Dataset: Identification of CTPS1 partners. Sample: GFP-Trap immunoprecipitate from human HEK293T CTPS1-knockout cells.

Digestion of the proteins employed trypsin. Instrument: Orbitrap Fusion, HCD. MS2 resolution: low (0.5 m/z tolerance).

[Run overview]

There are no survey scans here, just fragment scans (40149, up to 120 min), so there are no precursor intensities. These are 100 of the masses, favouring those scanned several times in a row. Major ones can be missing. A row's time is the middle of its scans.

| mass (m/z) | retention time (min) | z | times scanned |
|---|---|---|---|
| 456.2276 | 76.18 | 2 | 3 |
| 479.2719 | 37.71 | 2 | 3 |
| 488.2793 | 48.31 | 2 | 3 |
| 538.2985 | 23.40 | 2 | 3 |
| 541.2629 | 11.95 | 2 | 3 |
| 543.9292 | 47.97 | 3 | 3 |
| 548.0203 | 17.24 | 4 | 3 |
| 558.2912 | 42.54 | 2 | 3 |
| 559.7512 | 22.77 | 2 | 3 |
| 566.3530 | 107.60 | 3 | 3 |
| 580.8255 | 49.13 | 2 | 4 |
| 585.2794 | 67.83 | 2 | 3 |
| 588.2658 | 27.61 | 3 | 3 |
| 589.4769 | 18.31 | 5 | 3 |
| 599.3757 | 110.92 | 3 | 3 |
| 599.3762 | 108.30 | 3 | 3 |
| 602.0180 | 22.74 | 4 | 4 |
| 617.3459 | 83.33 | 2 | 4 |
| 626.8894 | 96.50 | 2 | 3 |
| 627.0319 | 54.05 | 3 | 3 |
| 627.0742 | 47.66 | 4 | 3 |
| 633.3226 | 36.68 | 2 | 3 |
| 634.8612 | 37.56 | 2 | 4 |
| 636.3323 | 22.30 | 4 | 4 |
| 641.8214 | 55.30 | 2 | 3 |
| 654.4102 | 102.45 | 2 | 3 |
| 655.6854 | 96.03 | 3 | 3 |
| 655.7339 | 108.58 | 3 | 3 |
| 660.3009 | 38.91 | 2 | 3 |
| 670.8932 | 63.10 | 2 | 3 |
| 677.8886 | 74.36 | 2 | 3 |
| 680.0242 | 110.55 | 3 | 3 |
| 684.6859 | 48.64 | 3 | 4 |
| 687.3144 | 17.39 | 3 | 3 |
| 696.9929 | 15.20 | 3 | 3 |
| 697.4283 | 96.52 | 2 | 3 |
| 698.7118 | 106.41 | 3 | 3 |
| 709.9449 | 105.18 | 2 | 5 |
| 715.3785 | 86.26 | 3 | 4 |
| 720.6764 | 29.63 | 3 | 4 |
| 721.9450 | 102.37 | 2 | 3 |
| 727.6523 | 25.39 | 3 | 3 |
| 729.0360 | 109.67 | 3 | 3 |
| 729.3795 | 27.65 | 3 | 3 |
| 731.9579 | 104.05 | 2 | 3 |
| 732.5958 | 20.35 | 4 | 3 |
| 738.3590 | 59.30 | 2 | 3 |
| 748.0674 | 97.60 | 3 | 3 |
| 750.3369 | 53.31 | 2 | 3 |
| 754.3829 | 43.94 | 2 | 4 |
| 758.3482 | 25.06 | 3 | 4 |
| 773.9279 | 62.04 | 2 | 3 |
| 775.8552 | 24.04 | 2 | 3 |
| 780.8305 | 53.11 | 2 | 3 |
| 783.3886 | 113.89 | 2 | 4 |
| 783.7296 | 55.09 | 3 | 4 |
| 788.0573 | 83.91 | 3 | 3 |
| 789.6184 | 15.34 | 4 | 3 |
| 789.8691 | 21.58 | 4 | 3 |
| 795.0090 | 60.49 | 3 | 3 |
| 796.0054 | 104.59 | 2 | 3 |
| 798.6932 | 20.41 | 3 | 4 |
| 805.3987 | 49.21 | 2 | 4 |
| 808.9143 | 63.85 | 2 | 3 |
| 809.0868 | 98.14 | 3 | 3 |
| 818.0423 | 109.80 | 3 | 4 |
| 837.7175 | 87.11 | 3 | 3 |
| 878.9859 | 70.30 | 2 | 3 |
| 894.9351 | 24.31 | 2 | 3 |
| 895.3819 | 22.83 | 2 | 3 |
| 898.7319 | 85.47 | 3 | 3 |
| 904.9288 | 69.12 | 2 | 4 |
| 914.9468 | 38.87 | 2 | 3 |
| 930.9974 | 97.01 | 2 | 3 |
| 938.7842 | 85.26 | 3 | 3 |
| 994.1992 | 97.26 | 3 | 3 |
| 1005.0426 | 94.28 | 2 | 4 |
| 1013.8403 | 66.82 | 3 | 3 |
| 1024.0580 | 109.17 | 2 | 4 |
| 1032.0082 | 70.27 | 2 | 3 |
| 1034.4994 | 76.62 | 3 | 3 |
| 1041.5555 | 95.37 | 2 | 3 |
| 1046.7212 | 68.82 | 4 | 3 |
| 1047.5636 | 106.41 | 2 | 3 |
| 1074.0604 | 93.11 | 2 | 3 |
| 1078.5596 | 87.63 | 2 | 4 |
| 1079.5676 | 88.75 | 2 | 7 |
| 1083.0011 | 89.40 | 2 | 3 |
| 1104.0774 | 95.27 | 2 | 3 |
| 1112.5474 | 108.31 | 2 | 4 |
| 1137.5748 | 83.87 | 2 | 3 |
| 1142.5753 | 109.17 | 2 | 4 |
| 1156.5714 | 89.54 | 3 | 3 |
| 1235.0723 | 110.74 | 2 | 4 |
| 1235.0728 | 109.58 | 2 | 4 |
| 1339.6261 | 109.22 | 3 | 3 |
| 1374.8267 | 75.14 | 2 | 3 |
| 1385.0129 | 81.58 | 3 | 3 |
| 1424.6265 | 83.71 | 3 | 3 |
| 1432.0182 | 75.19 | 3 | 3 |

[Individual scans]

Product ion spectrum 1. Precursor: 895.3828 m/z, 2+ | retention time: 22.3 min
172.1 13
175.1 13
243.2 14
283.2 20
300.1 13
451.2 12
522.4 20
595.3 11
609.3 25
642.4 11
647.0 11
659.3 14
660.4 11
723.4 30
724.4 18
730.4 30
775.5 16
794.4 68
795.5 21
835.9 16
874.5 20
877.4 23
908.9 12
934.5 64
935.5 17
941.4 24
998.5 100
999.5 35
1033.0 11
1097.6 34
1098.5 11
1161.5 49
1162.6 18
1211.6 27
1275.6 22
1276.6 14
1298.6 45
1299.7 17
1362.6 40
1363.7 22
Candidate peptides:
* GNAGQSNYGFANSAM(+15.99)ER (99%)
Fragment annotation: 998.5 y9; 794.4 y7; 1161.5 y10; 1362.6 y12; 999.5 y9 M+1; 723.4 y6; 609.3 y5; 941.4 y8; 1275.6 y11; 1363.7 y12 M+1; 795.5 y7 M+1; 283.2 b4-NH3; 522.4 y4; 724.4 y6 M+1; 1162.6 y10 M+1; 1276.6 y11 M+1; 243.2 b3; 172.1 b2; 175.1 y1; 300.1 b4; 451.2 y3

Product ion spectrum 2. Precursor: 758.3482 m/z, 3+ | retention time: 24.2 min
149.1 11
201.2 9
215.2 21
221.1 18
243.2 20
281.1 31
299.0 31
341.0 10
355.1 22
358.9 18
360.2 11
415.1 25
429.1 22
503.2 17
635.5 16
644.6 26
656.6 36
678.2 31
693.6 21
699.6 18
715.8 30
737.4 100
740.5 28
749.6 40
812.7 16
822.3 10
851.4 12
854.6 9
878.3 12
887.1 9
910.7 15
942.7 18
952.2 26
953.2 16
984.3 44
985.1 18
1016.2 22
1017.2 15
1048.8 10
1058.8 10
Candidate peptides:
* LEM(+15.99)EMEAARHEHQVM(+15.99)LMR (35%)
* LEMEM(+15.99)EAARHEHQVM(+15.99)LMR (20%)
* LEM(+15.99)EMEAARHEHQVMLM(+15.99)R (20%)
* LEMEM(+15.99)EAARHEHQVMLM(+15.99)R (10%)
Fragment annotation, assuming the first: 984.3 b16++; 656.6 b16+++; 1016.2 y16++; 215.2 a2; 243.2 b2; 942.7 y15++; 812.7 y13++; 878.3 y14++; 822.3 a7; 854.6 b14++

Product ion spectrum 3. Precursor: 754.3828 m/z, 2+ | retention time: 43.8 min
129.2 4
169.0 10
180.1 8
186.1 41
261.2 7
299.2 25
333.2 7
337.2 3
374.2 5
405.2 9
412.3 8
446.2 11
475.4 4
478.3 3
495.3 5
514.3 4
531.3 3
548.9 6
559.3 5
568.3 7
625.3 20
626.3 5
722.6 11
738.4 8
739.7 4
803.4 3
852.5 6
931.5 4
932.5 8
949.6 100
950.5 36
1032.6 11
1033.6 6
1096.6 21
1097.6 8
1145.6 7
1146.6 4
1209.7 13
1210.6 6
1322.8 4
Candidate peptides:
* GQILM(+15.99)PNIGYGSNK (99%)
Fragment annotation: 949.6 y9; 186.1 b2; 950.5 y9 M+1; 299.2 b3; 1096.6 y10; 625.3 y6; 1209.7 y11; 169.0 b2-NH3; 405.2 y4; 738.4 y7; 412.3 b4; 1097.6 y10 M+1; 932.5 y9-NH3; 261.2 y2; 568.3 y5; 1210.6 y11 M+1; 548.9 y10++; 852.5 y8; 626.3 y6 M+1; 559.3 b5; 1322.8 y12; 475.4 y9++; 931.5 y9-H2O; 129.2 y1-H2O; 531.3 a5

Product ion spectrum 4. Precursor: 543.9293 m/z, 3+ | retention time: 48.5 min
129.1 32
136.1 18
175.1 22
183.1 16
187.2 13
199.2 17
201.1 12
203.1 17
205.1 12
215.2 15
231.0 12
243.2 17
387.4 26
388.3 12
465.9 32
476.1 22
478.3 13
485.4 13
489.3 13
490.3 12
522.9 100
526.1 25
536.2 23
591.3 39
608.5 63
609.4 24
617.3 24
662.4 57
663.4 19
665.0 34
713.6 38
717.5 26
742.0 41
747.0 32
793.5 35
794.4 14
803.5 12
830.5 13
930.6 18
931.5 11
Candidate peptides:
* M(+15.99)GPLGLDHMASSIER (99%)
Fragment annotation: 608.5 y11++; 662.4 y6; 742.0 y14++; 591.3 y5; 713.6 y13++; 793.5 y7; 665.0 y12++; 465.9 y8++; 476.1 b9-H2O++ or y13+++; 175.1 y1; 663.4 y6 M+1; 930.6 y8; 794.4 y7 M+1; 187.2 b2-H2O; 205.1 b2; 931.5 y8 M+1

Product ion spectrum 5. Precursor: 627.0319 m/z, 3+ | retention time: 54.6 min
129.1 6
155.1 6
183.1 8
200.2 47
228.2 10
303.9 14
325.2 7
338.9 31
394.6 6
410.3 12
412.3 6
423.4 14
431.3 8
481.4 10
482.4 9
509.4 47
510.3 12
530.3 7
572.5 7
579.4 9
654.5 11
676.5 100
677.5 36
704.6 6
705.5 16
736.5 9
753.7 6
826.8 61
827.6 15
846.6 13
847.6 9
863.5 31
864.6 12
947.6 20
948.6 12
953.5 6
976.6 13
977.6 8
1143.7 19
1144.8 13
Candidate peptides:
* NLPPSGAVPVTGIPPHVVK (99%)
Fragment annotation: 676.5 y6; 826.8 y17++; 200.2 a2; 509.4 b5; 677.5 y6 M+1; 338.9 y6++; 947.6 y9; 1143.7 y11; 846.6 y8; 1144.8 y11 M+1; 510.3 b5 M+1; 948.6 y9 M+1; 481.4 a5; 228.2 b2; 579.4 y5; 482.4 y4; 847.6 y8 M+1; 736.5 b8; 572.5 y11++; 325.2 b3; 129.1 y1-H2O

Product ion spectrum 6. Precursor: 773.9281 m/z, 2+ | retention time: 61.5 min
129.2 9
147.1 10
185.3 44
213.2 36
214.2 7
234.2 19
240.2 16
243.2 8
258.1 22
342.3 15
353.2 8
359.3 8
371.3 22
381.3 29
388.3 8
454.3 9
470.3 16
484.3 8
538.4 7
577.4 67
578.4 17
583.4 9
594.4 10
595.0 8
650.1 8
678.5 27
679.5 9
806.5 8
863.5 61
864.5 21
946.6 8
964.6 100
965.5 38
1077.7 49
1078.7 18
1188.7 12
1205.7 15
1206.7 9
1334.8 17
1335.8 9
Candidate peptides:
* VLEQLTGQTPVFSK (99%)
Fragment annotation: 964.6 y9; 577.4 y5; 863.5 y8; 1077.7 y10; 185.3 a2; 965.5 y9 M+1; 213.2 b2; 381.3 y3; 678.5 y6; 864.5 y8 M+1; 234.2 y2; 1078.7 y10 M+1; 1334.8 y12; 578.4 y5 M+1; 470.3 b4; 1205.7 y11; 342.3 b3; 1188.7 y11-NH3; 147.1 y1; 594.4 y11-H2O++; 1335.8 y12 M+1; 583.4 b5; 129.2 y1-H2O; 1206.7 y11 M+1; 679.5 y6 M+1; 806.5 y7; 946.6 y9-H2O

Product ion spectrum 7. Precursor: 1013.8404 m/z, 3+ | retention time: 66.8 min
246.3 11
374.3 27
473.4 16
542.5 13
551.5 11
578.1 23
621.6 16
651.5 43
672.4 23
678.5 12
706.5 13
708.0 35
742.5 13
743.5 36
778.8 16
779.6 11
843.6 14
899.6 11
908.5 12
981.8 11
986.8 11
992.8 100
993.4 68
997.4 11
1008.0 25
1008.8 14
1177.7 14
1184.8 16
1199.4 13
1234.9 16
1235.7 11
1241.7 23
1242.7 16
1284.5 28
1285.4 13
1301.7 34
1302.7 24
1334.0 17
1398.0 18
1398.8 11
Candidate peptides:
* RLEASDGGLDSAELAAELGM(+15.99)EHQAVVGAVK (99%)
Fragment annotation: 993.4 b20-H2O++ or b20-NH3++; 651.5 b13++; 743.5 b15++; 708.0 b14++; 1301.7 b13; 374.3 y4; 1008.0 parent-H2O+++; 1302.7 b13 M+1; 672.4 b6; 1241.7 y12; 1398.0 b28++; 1334.0 b26++; 1242.7 y12 M+1; 473.4 y5; 621.6 y12++; 778.8 b16++; 1184.8 y24++; 1234.9 b24++; 843.6 b17++; 1199.4 b23++; 742.5 y14++; 908.5 y9; 551.5 b11++; 246.3 y2; 899.6 b9

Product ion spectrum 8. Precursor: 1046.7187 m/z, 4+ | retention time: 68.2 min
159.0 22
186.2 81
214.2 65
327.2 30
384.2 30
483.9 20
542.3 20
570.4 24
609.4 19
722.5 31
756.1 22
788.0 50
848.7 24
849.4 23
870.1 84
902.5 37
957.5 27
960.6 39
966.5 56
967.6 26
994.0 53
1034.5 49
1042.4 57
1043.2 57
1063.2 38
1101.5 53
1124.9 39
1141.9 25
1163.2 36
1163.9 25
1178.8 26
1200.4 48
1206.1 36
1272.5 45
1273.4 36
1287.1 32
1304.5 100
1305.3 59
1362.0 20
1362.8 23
Candidate peptides:
* NVLGWQDANSTEFDPTTSHPVVVDMPEHNPGQM(+15.99)GGTM(+15.99)R (90%)
Fragment annotation: 1304.5 y24++; 870.1 y24+++; 186.2 a2; 214.2 b2; 966.5 y9; 994.0 y18++; 788.0 y14++; 1124.9 y31+++ or b31+++; 1063.2 y29+++; 1163.2 y32+++; 722.5 y13++; 327.2 b3; 384.2 b4; 957.5 y26+++; 967.6 y9 M+1; 570.4 b5; 159.0 immonium W; 483.9 y9++; 542.3 a5; 1362.0 y25++ or b25-H2O++; 609.4 y11++

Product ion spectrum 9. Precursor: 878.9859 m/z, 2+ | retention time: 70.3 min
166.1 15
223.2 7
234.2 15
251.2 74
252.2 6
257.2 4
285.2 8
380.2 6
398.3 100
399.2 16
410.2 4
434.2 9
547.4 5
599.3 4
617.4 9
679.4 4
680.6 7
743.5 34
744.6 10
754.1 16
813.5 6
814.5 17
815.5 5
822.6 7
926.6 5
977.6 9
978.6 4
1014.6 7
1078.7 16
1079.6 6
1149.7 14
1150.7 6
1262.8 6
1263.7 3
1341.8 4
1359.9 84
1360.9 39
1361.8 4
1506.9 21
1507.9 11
Candidate peptides:
* IHFPLATYAPVISAEK (99%)
Fragment annotation: 398.3 b3; 1359.9 y13; 251.2 b2; 1360.9 y13 M+1; 743.5 y7; 1506.9 y14; 814.5 y8; 1078.7 y10; 754.1 y14++; 399.2 b3 M+1; 234.2 b2-NH3; 1149.7 y11; 1507.9 y14 M+1; 744.6 y7 M+1; 434.2 y4; 977.6 y9; 1014.6 b9; 223.2 a2; 680.6 y13++; 822.6 y15++; 1079.6 y10 M+1; 1150.7 y11 M+1; 1262.8 y12; 813.5 y15-H2O++; 380.2 b3-H2O; 547.4 y5; 926.6 b8-NH3; 815.5 y8 M+1; 679.4 b6; 1341.8 y13-H2O; 978.6 y9 M+1; 1263.7 y12 M+1

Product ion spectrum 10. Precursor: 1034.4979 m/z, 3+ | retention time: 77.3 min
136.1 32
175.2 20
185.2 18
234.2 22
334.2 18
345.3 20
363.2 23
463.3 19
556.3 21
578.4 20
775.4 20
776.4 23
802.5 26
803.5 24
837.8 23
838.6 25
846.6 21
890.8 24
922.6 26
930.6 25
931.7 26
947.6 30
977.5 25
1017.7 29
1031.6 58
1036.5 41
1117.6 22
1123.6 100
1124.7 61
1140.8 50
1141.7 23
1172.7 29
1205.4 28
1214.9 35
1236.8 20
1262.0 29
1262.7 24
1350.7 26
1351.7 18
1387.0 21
Candidate peptides:
* VITNQYNNPAGLYSSENISNFNNALESK (90%)
Fragment annotation: 1123.6 y10; 1124.7 y10 M+1; 1036.5 y9; 136.1 immonium Y; 947.6 b8; 1172.7 b11; 922.6 y8; 1350.7 y12; 930.6 b8-NH3; 363.2 y3; 234.2 y2; 556.3 b5; 1236.8 y11; 345.3 y3-H2O; 775.4 y7; 185.2 a2; 1351.7 y12 M+1

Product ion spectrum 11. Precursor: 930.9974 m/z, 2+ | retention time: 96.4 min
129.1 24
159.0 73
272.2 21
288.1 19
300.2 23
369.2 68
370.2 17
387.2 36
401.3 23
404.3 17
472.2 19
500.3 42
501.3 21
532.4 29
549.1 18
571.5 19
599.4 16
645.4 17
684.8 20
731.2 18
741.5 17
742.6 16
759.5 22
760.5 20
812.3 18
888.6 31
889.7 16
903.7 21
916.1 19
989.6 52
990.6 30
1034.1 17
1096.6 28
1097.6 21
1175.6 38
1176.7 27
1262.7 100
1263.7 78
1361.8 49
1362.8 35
Candidate peptides:
* VTWLVSWTENIQGSIK (99%)
Fragment annotation: 1262.7 y11; 1263.7 y11 M+1; 159.0 immonium W; 369.2 b3-H2O; 989.6 y9; 1361.8 y12; 500.3 b4; 1175.6 y10; 387.2 b3; 1362.8 y12 M+1; 888.6 y8; 990.6 y9 M+1; 532.4 y5; 1176.7 y10 M+1; 129.1 y1-H2O; 759.5 y7; 472.2 a4; 370.2 b3-H2O M+1; 404.3 y4; 645.4 y6; 741.5 y7-H2O; 889.7 y8 M+1; 599.4 b5

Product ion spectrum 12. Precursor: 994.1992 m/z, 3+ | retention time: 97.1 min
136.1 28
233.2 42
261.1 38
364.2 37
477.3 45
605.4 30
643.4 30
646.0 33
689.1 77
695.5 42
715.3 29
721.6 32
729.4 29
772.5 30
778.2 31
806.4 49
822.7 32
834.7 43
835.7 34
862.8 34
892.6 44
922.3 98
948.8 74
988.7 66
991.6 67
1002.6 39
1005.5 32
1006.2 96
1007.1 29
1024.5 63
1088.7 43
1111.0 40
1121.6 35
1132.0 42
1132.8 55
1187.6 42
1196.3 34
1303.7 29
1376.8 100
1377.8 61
Candidate peptides:
* IFTDLQSEGFPVIETSTLTEEGVIKVK (90%)
Fragment annotation: 922.3 y17++; 991.6 b9; 1024.5 y19++; 477.3 b4; 1088.7 y20++; 1132.0 y21++; 233.2 a2; 1002.6 y9; 261.1 b2; 1196.3 y22++; 772.5 y7; 643.4 y6; 1303.7 y12; 715.3 b13-H2O++

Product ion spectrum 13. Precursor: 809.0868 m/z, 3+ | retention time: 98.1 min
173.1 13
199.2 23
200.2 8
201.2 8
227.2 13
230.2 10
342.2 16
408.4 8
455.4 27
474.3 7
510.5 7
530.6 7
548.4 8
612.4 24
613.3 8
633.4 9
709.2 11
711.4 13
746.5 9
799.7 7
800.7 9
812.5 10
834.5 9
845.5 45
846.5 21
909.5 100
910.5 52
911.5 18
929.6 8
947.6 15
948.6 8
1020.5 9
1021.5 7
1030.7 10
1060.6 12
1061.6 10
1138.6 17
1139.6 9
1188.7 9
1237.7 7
Candidate peptides:
* LLDFGSLSNLQVTQPTVGM(+15.99)NFK (99%)
Fragment annotation: 909.5 y8; 910.5 y8 M+1; 455.4 y8++; 612.4 y5; 199.2 a2; 1138.6 y10; 342.2 b3; 947.6 b9; 227.2 b2; 711.4 y6; 1060.6 b10; 1061.6 b10 M+1; 812.5 y7; 1188.7 b11; 1139.6 y10 M+1; 1020.5 y9-NH3; 746.5 b7; 633.4 b6; 948.6 b9 M+1; 929.6 b9-H2O; 613.3 y5 M+1; 408.4 y3; 1021.5 y9-NH3 M+1; 1237.7 y11; 474.3 b9++

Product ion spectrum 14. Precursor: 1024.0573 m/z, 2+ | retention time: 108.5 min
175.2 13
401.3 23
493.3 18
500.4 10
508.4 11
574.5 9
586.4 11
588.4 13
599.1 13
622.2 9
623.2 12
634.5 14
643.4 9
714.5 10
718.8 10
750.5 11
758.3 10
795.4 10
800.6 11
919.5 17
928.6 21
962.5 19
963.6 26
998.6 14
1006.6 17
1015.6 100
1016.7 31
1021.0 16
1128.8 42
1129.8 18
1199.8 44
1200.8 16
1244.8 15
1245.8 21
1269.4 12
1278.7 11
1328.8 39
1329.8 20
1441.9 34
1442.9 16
Candidate peptides:
* FESEILEAISQNSVVIIR (99%)
Fragment annotation: 1015.6 y9; 1199.8 y11; 1128.8 y10; 1328.8 y12; 1441.9 y13; 1016.7 y9 M+1; 401.3 y3; 928.6 y8; 1329.8 y12 M+1; 1129.8 y10 M+1; 493.3 b4; 919.5 b8; 1442.9 y13 M+1; 1200.8 y11 M+1; 998.6 y9-NH3; 175.2 y1; 588.4 b5-H2O; 800.6 y7; 508.4 y9++; 500.4 y4

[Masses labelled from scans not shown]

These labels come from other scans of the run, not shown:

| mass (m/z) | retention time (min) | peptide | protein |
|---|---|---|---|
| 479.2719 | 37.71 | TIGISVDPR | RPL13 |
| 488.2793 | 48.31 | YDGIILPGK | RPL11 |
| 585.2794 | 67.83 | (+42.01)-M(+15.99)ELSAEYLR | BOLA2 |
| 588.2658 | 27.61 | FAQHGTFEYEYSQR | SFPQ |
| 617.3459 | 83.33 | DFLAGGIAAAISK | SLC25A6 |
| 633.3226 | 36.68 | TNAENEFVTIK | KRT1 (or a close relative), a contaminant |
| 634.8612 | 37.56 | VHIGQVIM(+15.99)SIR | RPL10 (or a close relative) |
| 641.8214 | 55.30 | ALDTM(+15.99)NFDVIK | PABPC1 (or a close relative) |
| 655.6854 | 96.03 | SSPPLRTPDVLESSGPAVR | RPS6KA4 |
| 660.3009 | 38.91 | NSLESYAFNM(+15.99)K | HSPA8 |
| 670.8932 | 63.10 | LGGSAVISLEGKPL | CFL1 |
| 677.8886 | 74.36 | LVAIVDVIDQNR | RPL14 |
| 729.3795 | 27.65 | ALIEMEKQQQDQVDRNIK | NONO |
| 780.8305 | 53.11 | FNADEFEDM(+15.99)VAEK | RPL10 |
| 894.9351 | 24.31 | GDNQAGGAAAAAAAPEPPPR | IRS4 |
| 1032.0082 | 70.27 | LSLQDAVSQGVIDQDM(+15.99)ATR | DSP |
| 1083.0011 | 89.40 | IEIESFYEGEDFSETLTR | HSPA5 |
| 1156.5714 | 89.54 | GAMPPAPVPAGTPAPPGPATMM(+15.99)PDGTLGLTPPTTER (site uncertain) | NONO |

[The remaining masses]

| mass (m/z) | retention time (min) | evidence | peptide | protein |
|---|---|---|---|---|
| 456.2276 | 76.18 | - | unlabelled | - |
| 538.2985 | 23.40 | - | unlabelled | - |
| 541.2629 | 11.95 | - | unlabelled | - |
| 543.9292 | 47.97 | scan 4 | M(+15.99)GPLGLDHMASSIER | HNRNPM |
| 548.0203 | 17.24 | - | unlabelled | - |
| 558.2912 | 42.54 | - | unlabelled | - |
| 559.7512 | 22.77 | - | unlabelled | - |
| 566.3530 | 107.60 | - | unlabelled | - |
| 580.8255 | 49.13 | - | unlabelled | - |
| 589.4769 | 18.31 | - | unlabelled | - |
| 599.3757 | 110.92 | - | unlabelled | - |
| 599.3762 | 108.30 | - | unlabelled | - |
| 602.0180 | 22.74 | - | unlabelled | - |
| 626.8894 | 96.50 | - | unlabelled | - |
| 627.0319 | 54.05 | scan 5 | NLPPSGAVPVTGIPPHVVK | G3BP1 |
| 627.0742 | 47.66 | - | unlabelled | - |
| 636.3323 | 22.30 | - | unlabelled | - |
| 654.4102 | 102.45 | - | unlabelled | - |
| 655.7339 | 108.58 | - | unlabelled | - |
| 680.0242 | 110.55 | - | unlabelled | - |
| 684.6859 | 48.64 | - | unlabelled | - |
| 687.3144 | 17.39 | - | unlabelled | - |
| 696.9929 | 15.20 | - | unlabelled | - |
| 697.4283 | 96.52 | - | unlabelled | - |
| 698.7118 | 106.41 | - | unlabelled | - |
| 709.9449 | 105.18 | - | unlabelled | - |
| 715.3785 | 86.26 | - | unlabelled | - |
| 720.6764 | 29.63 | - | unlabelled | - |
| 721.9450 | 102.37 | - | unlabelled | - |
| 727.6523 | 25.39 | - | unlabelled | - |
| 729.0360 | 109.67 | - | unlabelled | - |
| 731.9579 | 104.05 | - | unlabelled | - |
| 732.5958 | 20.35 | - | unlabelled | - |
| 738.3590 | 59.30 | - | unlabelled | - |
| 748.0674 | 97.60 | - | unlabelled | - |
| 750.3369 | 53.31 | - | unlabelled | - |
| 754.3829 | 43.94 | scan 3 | GQILM(+15.99)PNIGYGSNK | RPL32 |
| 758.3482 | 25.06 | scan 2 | LEM(+15.99)EMEAARHEHQVM(+15.99)LMR (site uncertain) | NONO |
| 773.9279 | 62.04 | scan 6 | VLEQLTGQTPVFSK | RPL11 |
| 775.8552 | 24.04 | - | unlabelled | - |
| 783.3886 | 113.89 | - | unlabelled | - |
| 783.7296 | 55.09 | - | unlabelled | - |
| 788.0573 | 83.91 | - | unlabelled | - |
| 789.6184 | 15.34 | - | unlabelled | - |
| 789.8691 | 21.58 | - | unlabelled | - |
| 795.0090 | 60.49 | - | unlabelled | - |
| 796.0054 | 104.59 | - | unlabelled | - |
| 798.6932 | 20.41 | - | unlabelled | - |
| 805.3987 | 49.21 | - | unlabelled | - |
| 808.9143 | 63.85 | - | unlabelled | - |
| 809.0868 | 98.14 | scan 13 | LLDFGSLSNLQVTQPTVGM(+15.99)NFK | RPS17 |
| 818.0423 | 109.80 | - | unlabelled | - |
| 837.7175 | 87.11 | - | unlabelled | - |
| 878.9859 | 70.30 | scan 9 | IHFPLATYAPVISAEK | TUBA1A (or a close relative) |
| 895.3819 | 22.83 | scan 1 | GNAGQSNYGFANSAM(+15.99)ER | FASN |
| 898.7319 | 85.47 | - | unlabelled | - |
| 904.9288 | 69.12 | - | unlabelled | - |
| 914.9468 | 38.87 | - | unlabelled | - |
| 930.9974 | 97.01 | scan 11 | VTWLVSWTENIQGSIK | TOP1 |
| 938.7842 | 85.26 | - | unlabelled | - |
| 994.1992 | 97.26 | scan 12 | IFTDLQSEGFPVIETSTLTEEGVIKVK | GTPBP4 |
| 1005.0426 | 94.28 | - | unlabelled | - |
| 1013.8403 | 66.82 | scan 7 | RLEASDGGLDSAELAAELGM(+15.99)EHQAVVGAVK | FARSA |
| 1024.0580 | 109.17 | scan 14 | FESEILEAISQNSVVIIR | DHX9 |
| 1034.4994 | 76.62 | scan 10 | VITNQYNNPAGLYSSENISNFNNALESK | PDLIM1 |
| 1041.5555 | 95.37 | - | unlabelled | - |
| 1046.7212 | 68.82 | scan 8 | NVLGWQDANSTEFDPTTSHPVVVDMPEHNPGQM(+15.99)GGTM(+15.99)R | CTPS1 |
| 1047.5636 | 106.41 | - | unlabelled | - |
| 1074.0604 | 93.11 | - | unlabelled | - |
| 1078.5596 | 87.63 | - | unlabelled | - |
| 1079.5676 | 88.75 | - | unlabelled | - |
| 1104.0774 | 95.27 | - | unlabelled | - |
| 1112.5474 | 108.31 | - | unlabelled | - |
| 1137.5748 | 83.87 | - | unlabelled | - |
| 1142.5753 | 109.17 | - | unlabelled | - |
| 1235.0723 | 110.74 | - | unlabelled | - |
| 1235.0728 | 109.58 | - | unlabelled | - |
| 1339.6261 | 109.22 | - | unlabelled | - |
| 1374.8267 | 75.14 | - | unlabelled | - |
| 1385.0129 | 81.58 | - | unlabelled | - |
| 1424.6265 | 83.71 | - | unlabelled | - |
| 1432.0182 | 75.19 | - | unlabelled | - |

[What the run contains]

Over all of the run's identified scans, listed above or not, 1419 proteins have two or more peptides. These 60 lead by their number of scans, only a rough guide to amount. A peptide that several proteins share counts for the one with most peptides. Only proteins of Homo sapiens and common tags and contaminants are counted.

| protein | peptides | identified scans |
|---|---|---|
| Non-POU domain-containing octamer-binding protein (NONO, Q15233) | 33 | 193 |
| Splicing factor, proline- and glutamine-rich (SFPQ, P23246) | 34 | 145 |
| Proliferation marker protein Ki-67 (MKI67, P46013) | 87 | 143 |
| Heterogeneous nuclear ribonucleoprotein M (HNRNPM, P52272) | 25 | 120 |
| Tubulin beta chain (TUBB, P07437) | 25 | 120 |
| Nucleophosmin (NPM1, P06748) | 10 | 98 |
| Fatty acid synthase (FASN, P49327) | 59 | 94 |
| Crk-like protein (CRKL, P46109) | 29 | 92 |
| Heat shock cognate 71 kDa protein (HSPA8, P11142) | 37 | 88 |
| Nucleolin (NCL, P19338) | 36 | 80 |
| Far upstream element-binding protein 2 (KHSRP, Q92945) | 25 | 70 |
| Desmoplakin (DSP, P15924) | 46 | 65 |
| Probable ATP-dependent RNA helicase DDX5 (DDX5, P17844) | 30 | 63 |
| Large ribosomal subunit protein uL3 (RPL3, P39023) | 14 | 60 |
| CTP synthase 1 (CTPS1, P17812) | 23 | 58 |
| Poly [ADP-ribose] polymerase 1 (PARP1, P09874) | 32 | 57 |
| Poly(rC)-binding protein 1 (PCBP1, Q15365) | 11 | 53 |
| DNA-dependent protein kinase catalytic subunit (PRKDC, P78527) | 43 | 50 |
| Heat shock 70 kDa protein 1A (HSPA1A, P0DMV8) | 25 | 47 |
| DNA topoisomerase 2-alpha (TOP2A, P11388) | 27 | 44 |
| Keratin, type I cytoskeletal 9 (KRT9, P35527), a common contaminant | 21 | 44 |
| Phenylalanine--tRNA ligase alpha subunit (FARSA, Q9Y285) | 19 | 44 |
| Tubulin alpha-1A chain (TUBA1A, Q71U36) (or a close relative) | 18 | 44 |
| ATP-dependent RNA helicase A (DHX9, Q08211) | 24 | 42 |
| Heterogeneous nuclear ribonucleoproteins A2/B1 (HNRNPA2B1, P22626) | 19 | 41 |
| Elongation factor 1-alpha 1 (EEF1A1, P68104) (or a close relative) | 17 | 41 |
| Keratin, type I cytoskeletal 10 (KRT10, P13645), a common contaminant | 17 | 41 |
| Actin, cytoplasmic 2 (ACTG1, P63261) (or a close relative) | 16 | 41 |
| Large ribosomal subunit protein uL14 (RPL23, P62829) | 8 | 41 |
| Ras GTPase-activating protein-binding protein 1 (G3BP1, Q13283) | 16 | 40 |
| Large ribosomal subunit protein uL4 (RPL4, P36578) | 19 | 39 |
| Heterogeneous nuclear ribonucleoprotein K (HNRNPK, P61978) | 18 | 38 |
| Mediator of DNA damage checkpoint protein 1 (MDC1, Q14676) | 28 | 37 |
| Keratin, type II cytoskeletal 1 (KRT1, P04264), a common contaminant | 23 | 36 |
| DNA topoisomerase 1 (TOP1, P11387) | 23 | 35 |
| Small ribosomal subunit protein uS3 (RPS3, P23396) | 16 | 35 |
| Nucleolar RNA helicase 2 (DDX21, Q9NR30) | 26 | 34 |
| 60 kDa heat shock protein, mitochondrial (HSPD1, P10809) | 21 | 34 |
| Heterogeneous nuclear ribonucleoprotein H (HNRNPH1, P31943) | 15 | 34 |
| Large ribosomal subunit protein uL1 (RPL10A, P62906) | 13 | 34 |
| Polyadenylate-binding protein 1 (PABPC1, P11940) | 19 | 33 |
| Serine/arginine repetitive matrix protein 2 (SRRM2, Q9UQ35) | 24 | 32 |
| FMR1-interacting protein NUFIP2 (NUFIP2, Q7Z417) | 20 | 32 |
| Large ribosomal subunit protein eL21 (RPL21, P46778) | 8 | 32 |
| Probable ATP-dependent RNA helicase DDX17 (DDX17, Q92841) | 21 | 31 |
| Endoplasmic reticulum chaperone BiP (HSPA5, P11021) | 20 | 31 |
| Small ribosomal subunit protein eS7 (RPS7, P62081) | 11 | 31 |
| Small ribosomal subunit protein eS1 (RPS3A, P61247) | 11 | 31 |
| Small ribosomal subunit protein eS17 (RPS17, P08708) | 6 | 30 |
| Targeting protein for Xklp2 (TPX2, Q9ULW0) | 23 | 29 |
| La-related protein 1 (LARP1, Q6PKG0) | 23 | 29 |
| Dynamin-like GTPase OPA1, mitochondrial (OPA1, O60313) | 19 | 29 |
| Lamina-associated polypeptide 2, isoform alpha (TMPO, P42166) | 18 | 29 |
| Peroxiredoxin-1 (PRDX1, Q06830) | 14 | 29 |
| Large ribosomal subunit protein uL23 (RPL23A, P62750) | 11 | 29 |
| Large ribosomal subunit protein eL13 (RPL13, P26373) | 11 | 29 |
| Small ribosomal subunit protein eS6 (RPS6, P62753) | 10 | 29 |
| Trifunctional purine biosynthetic protein adenosine-3 (GART, P22102) | 16 | 28 |
| Large ribosomal subunit protein eL27 (RPL27, P61353) | 11 | 28 |
| BolA-like protein 2 (BOLA2, Q9H3K6) | 9 | 28 |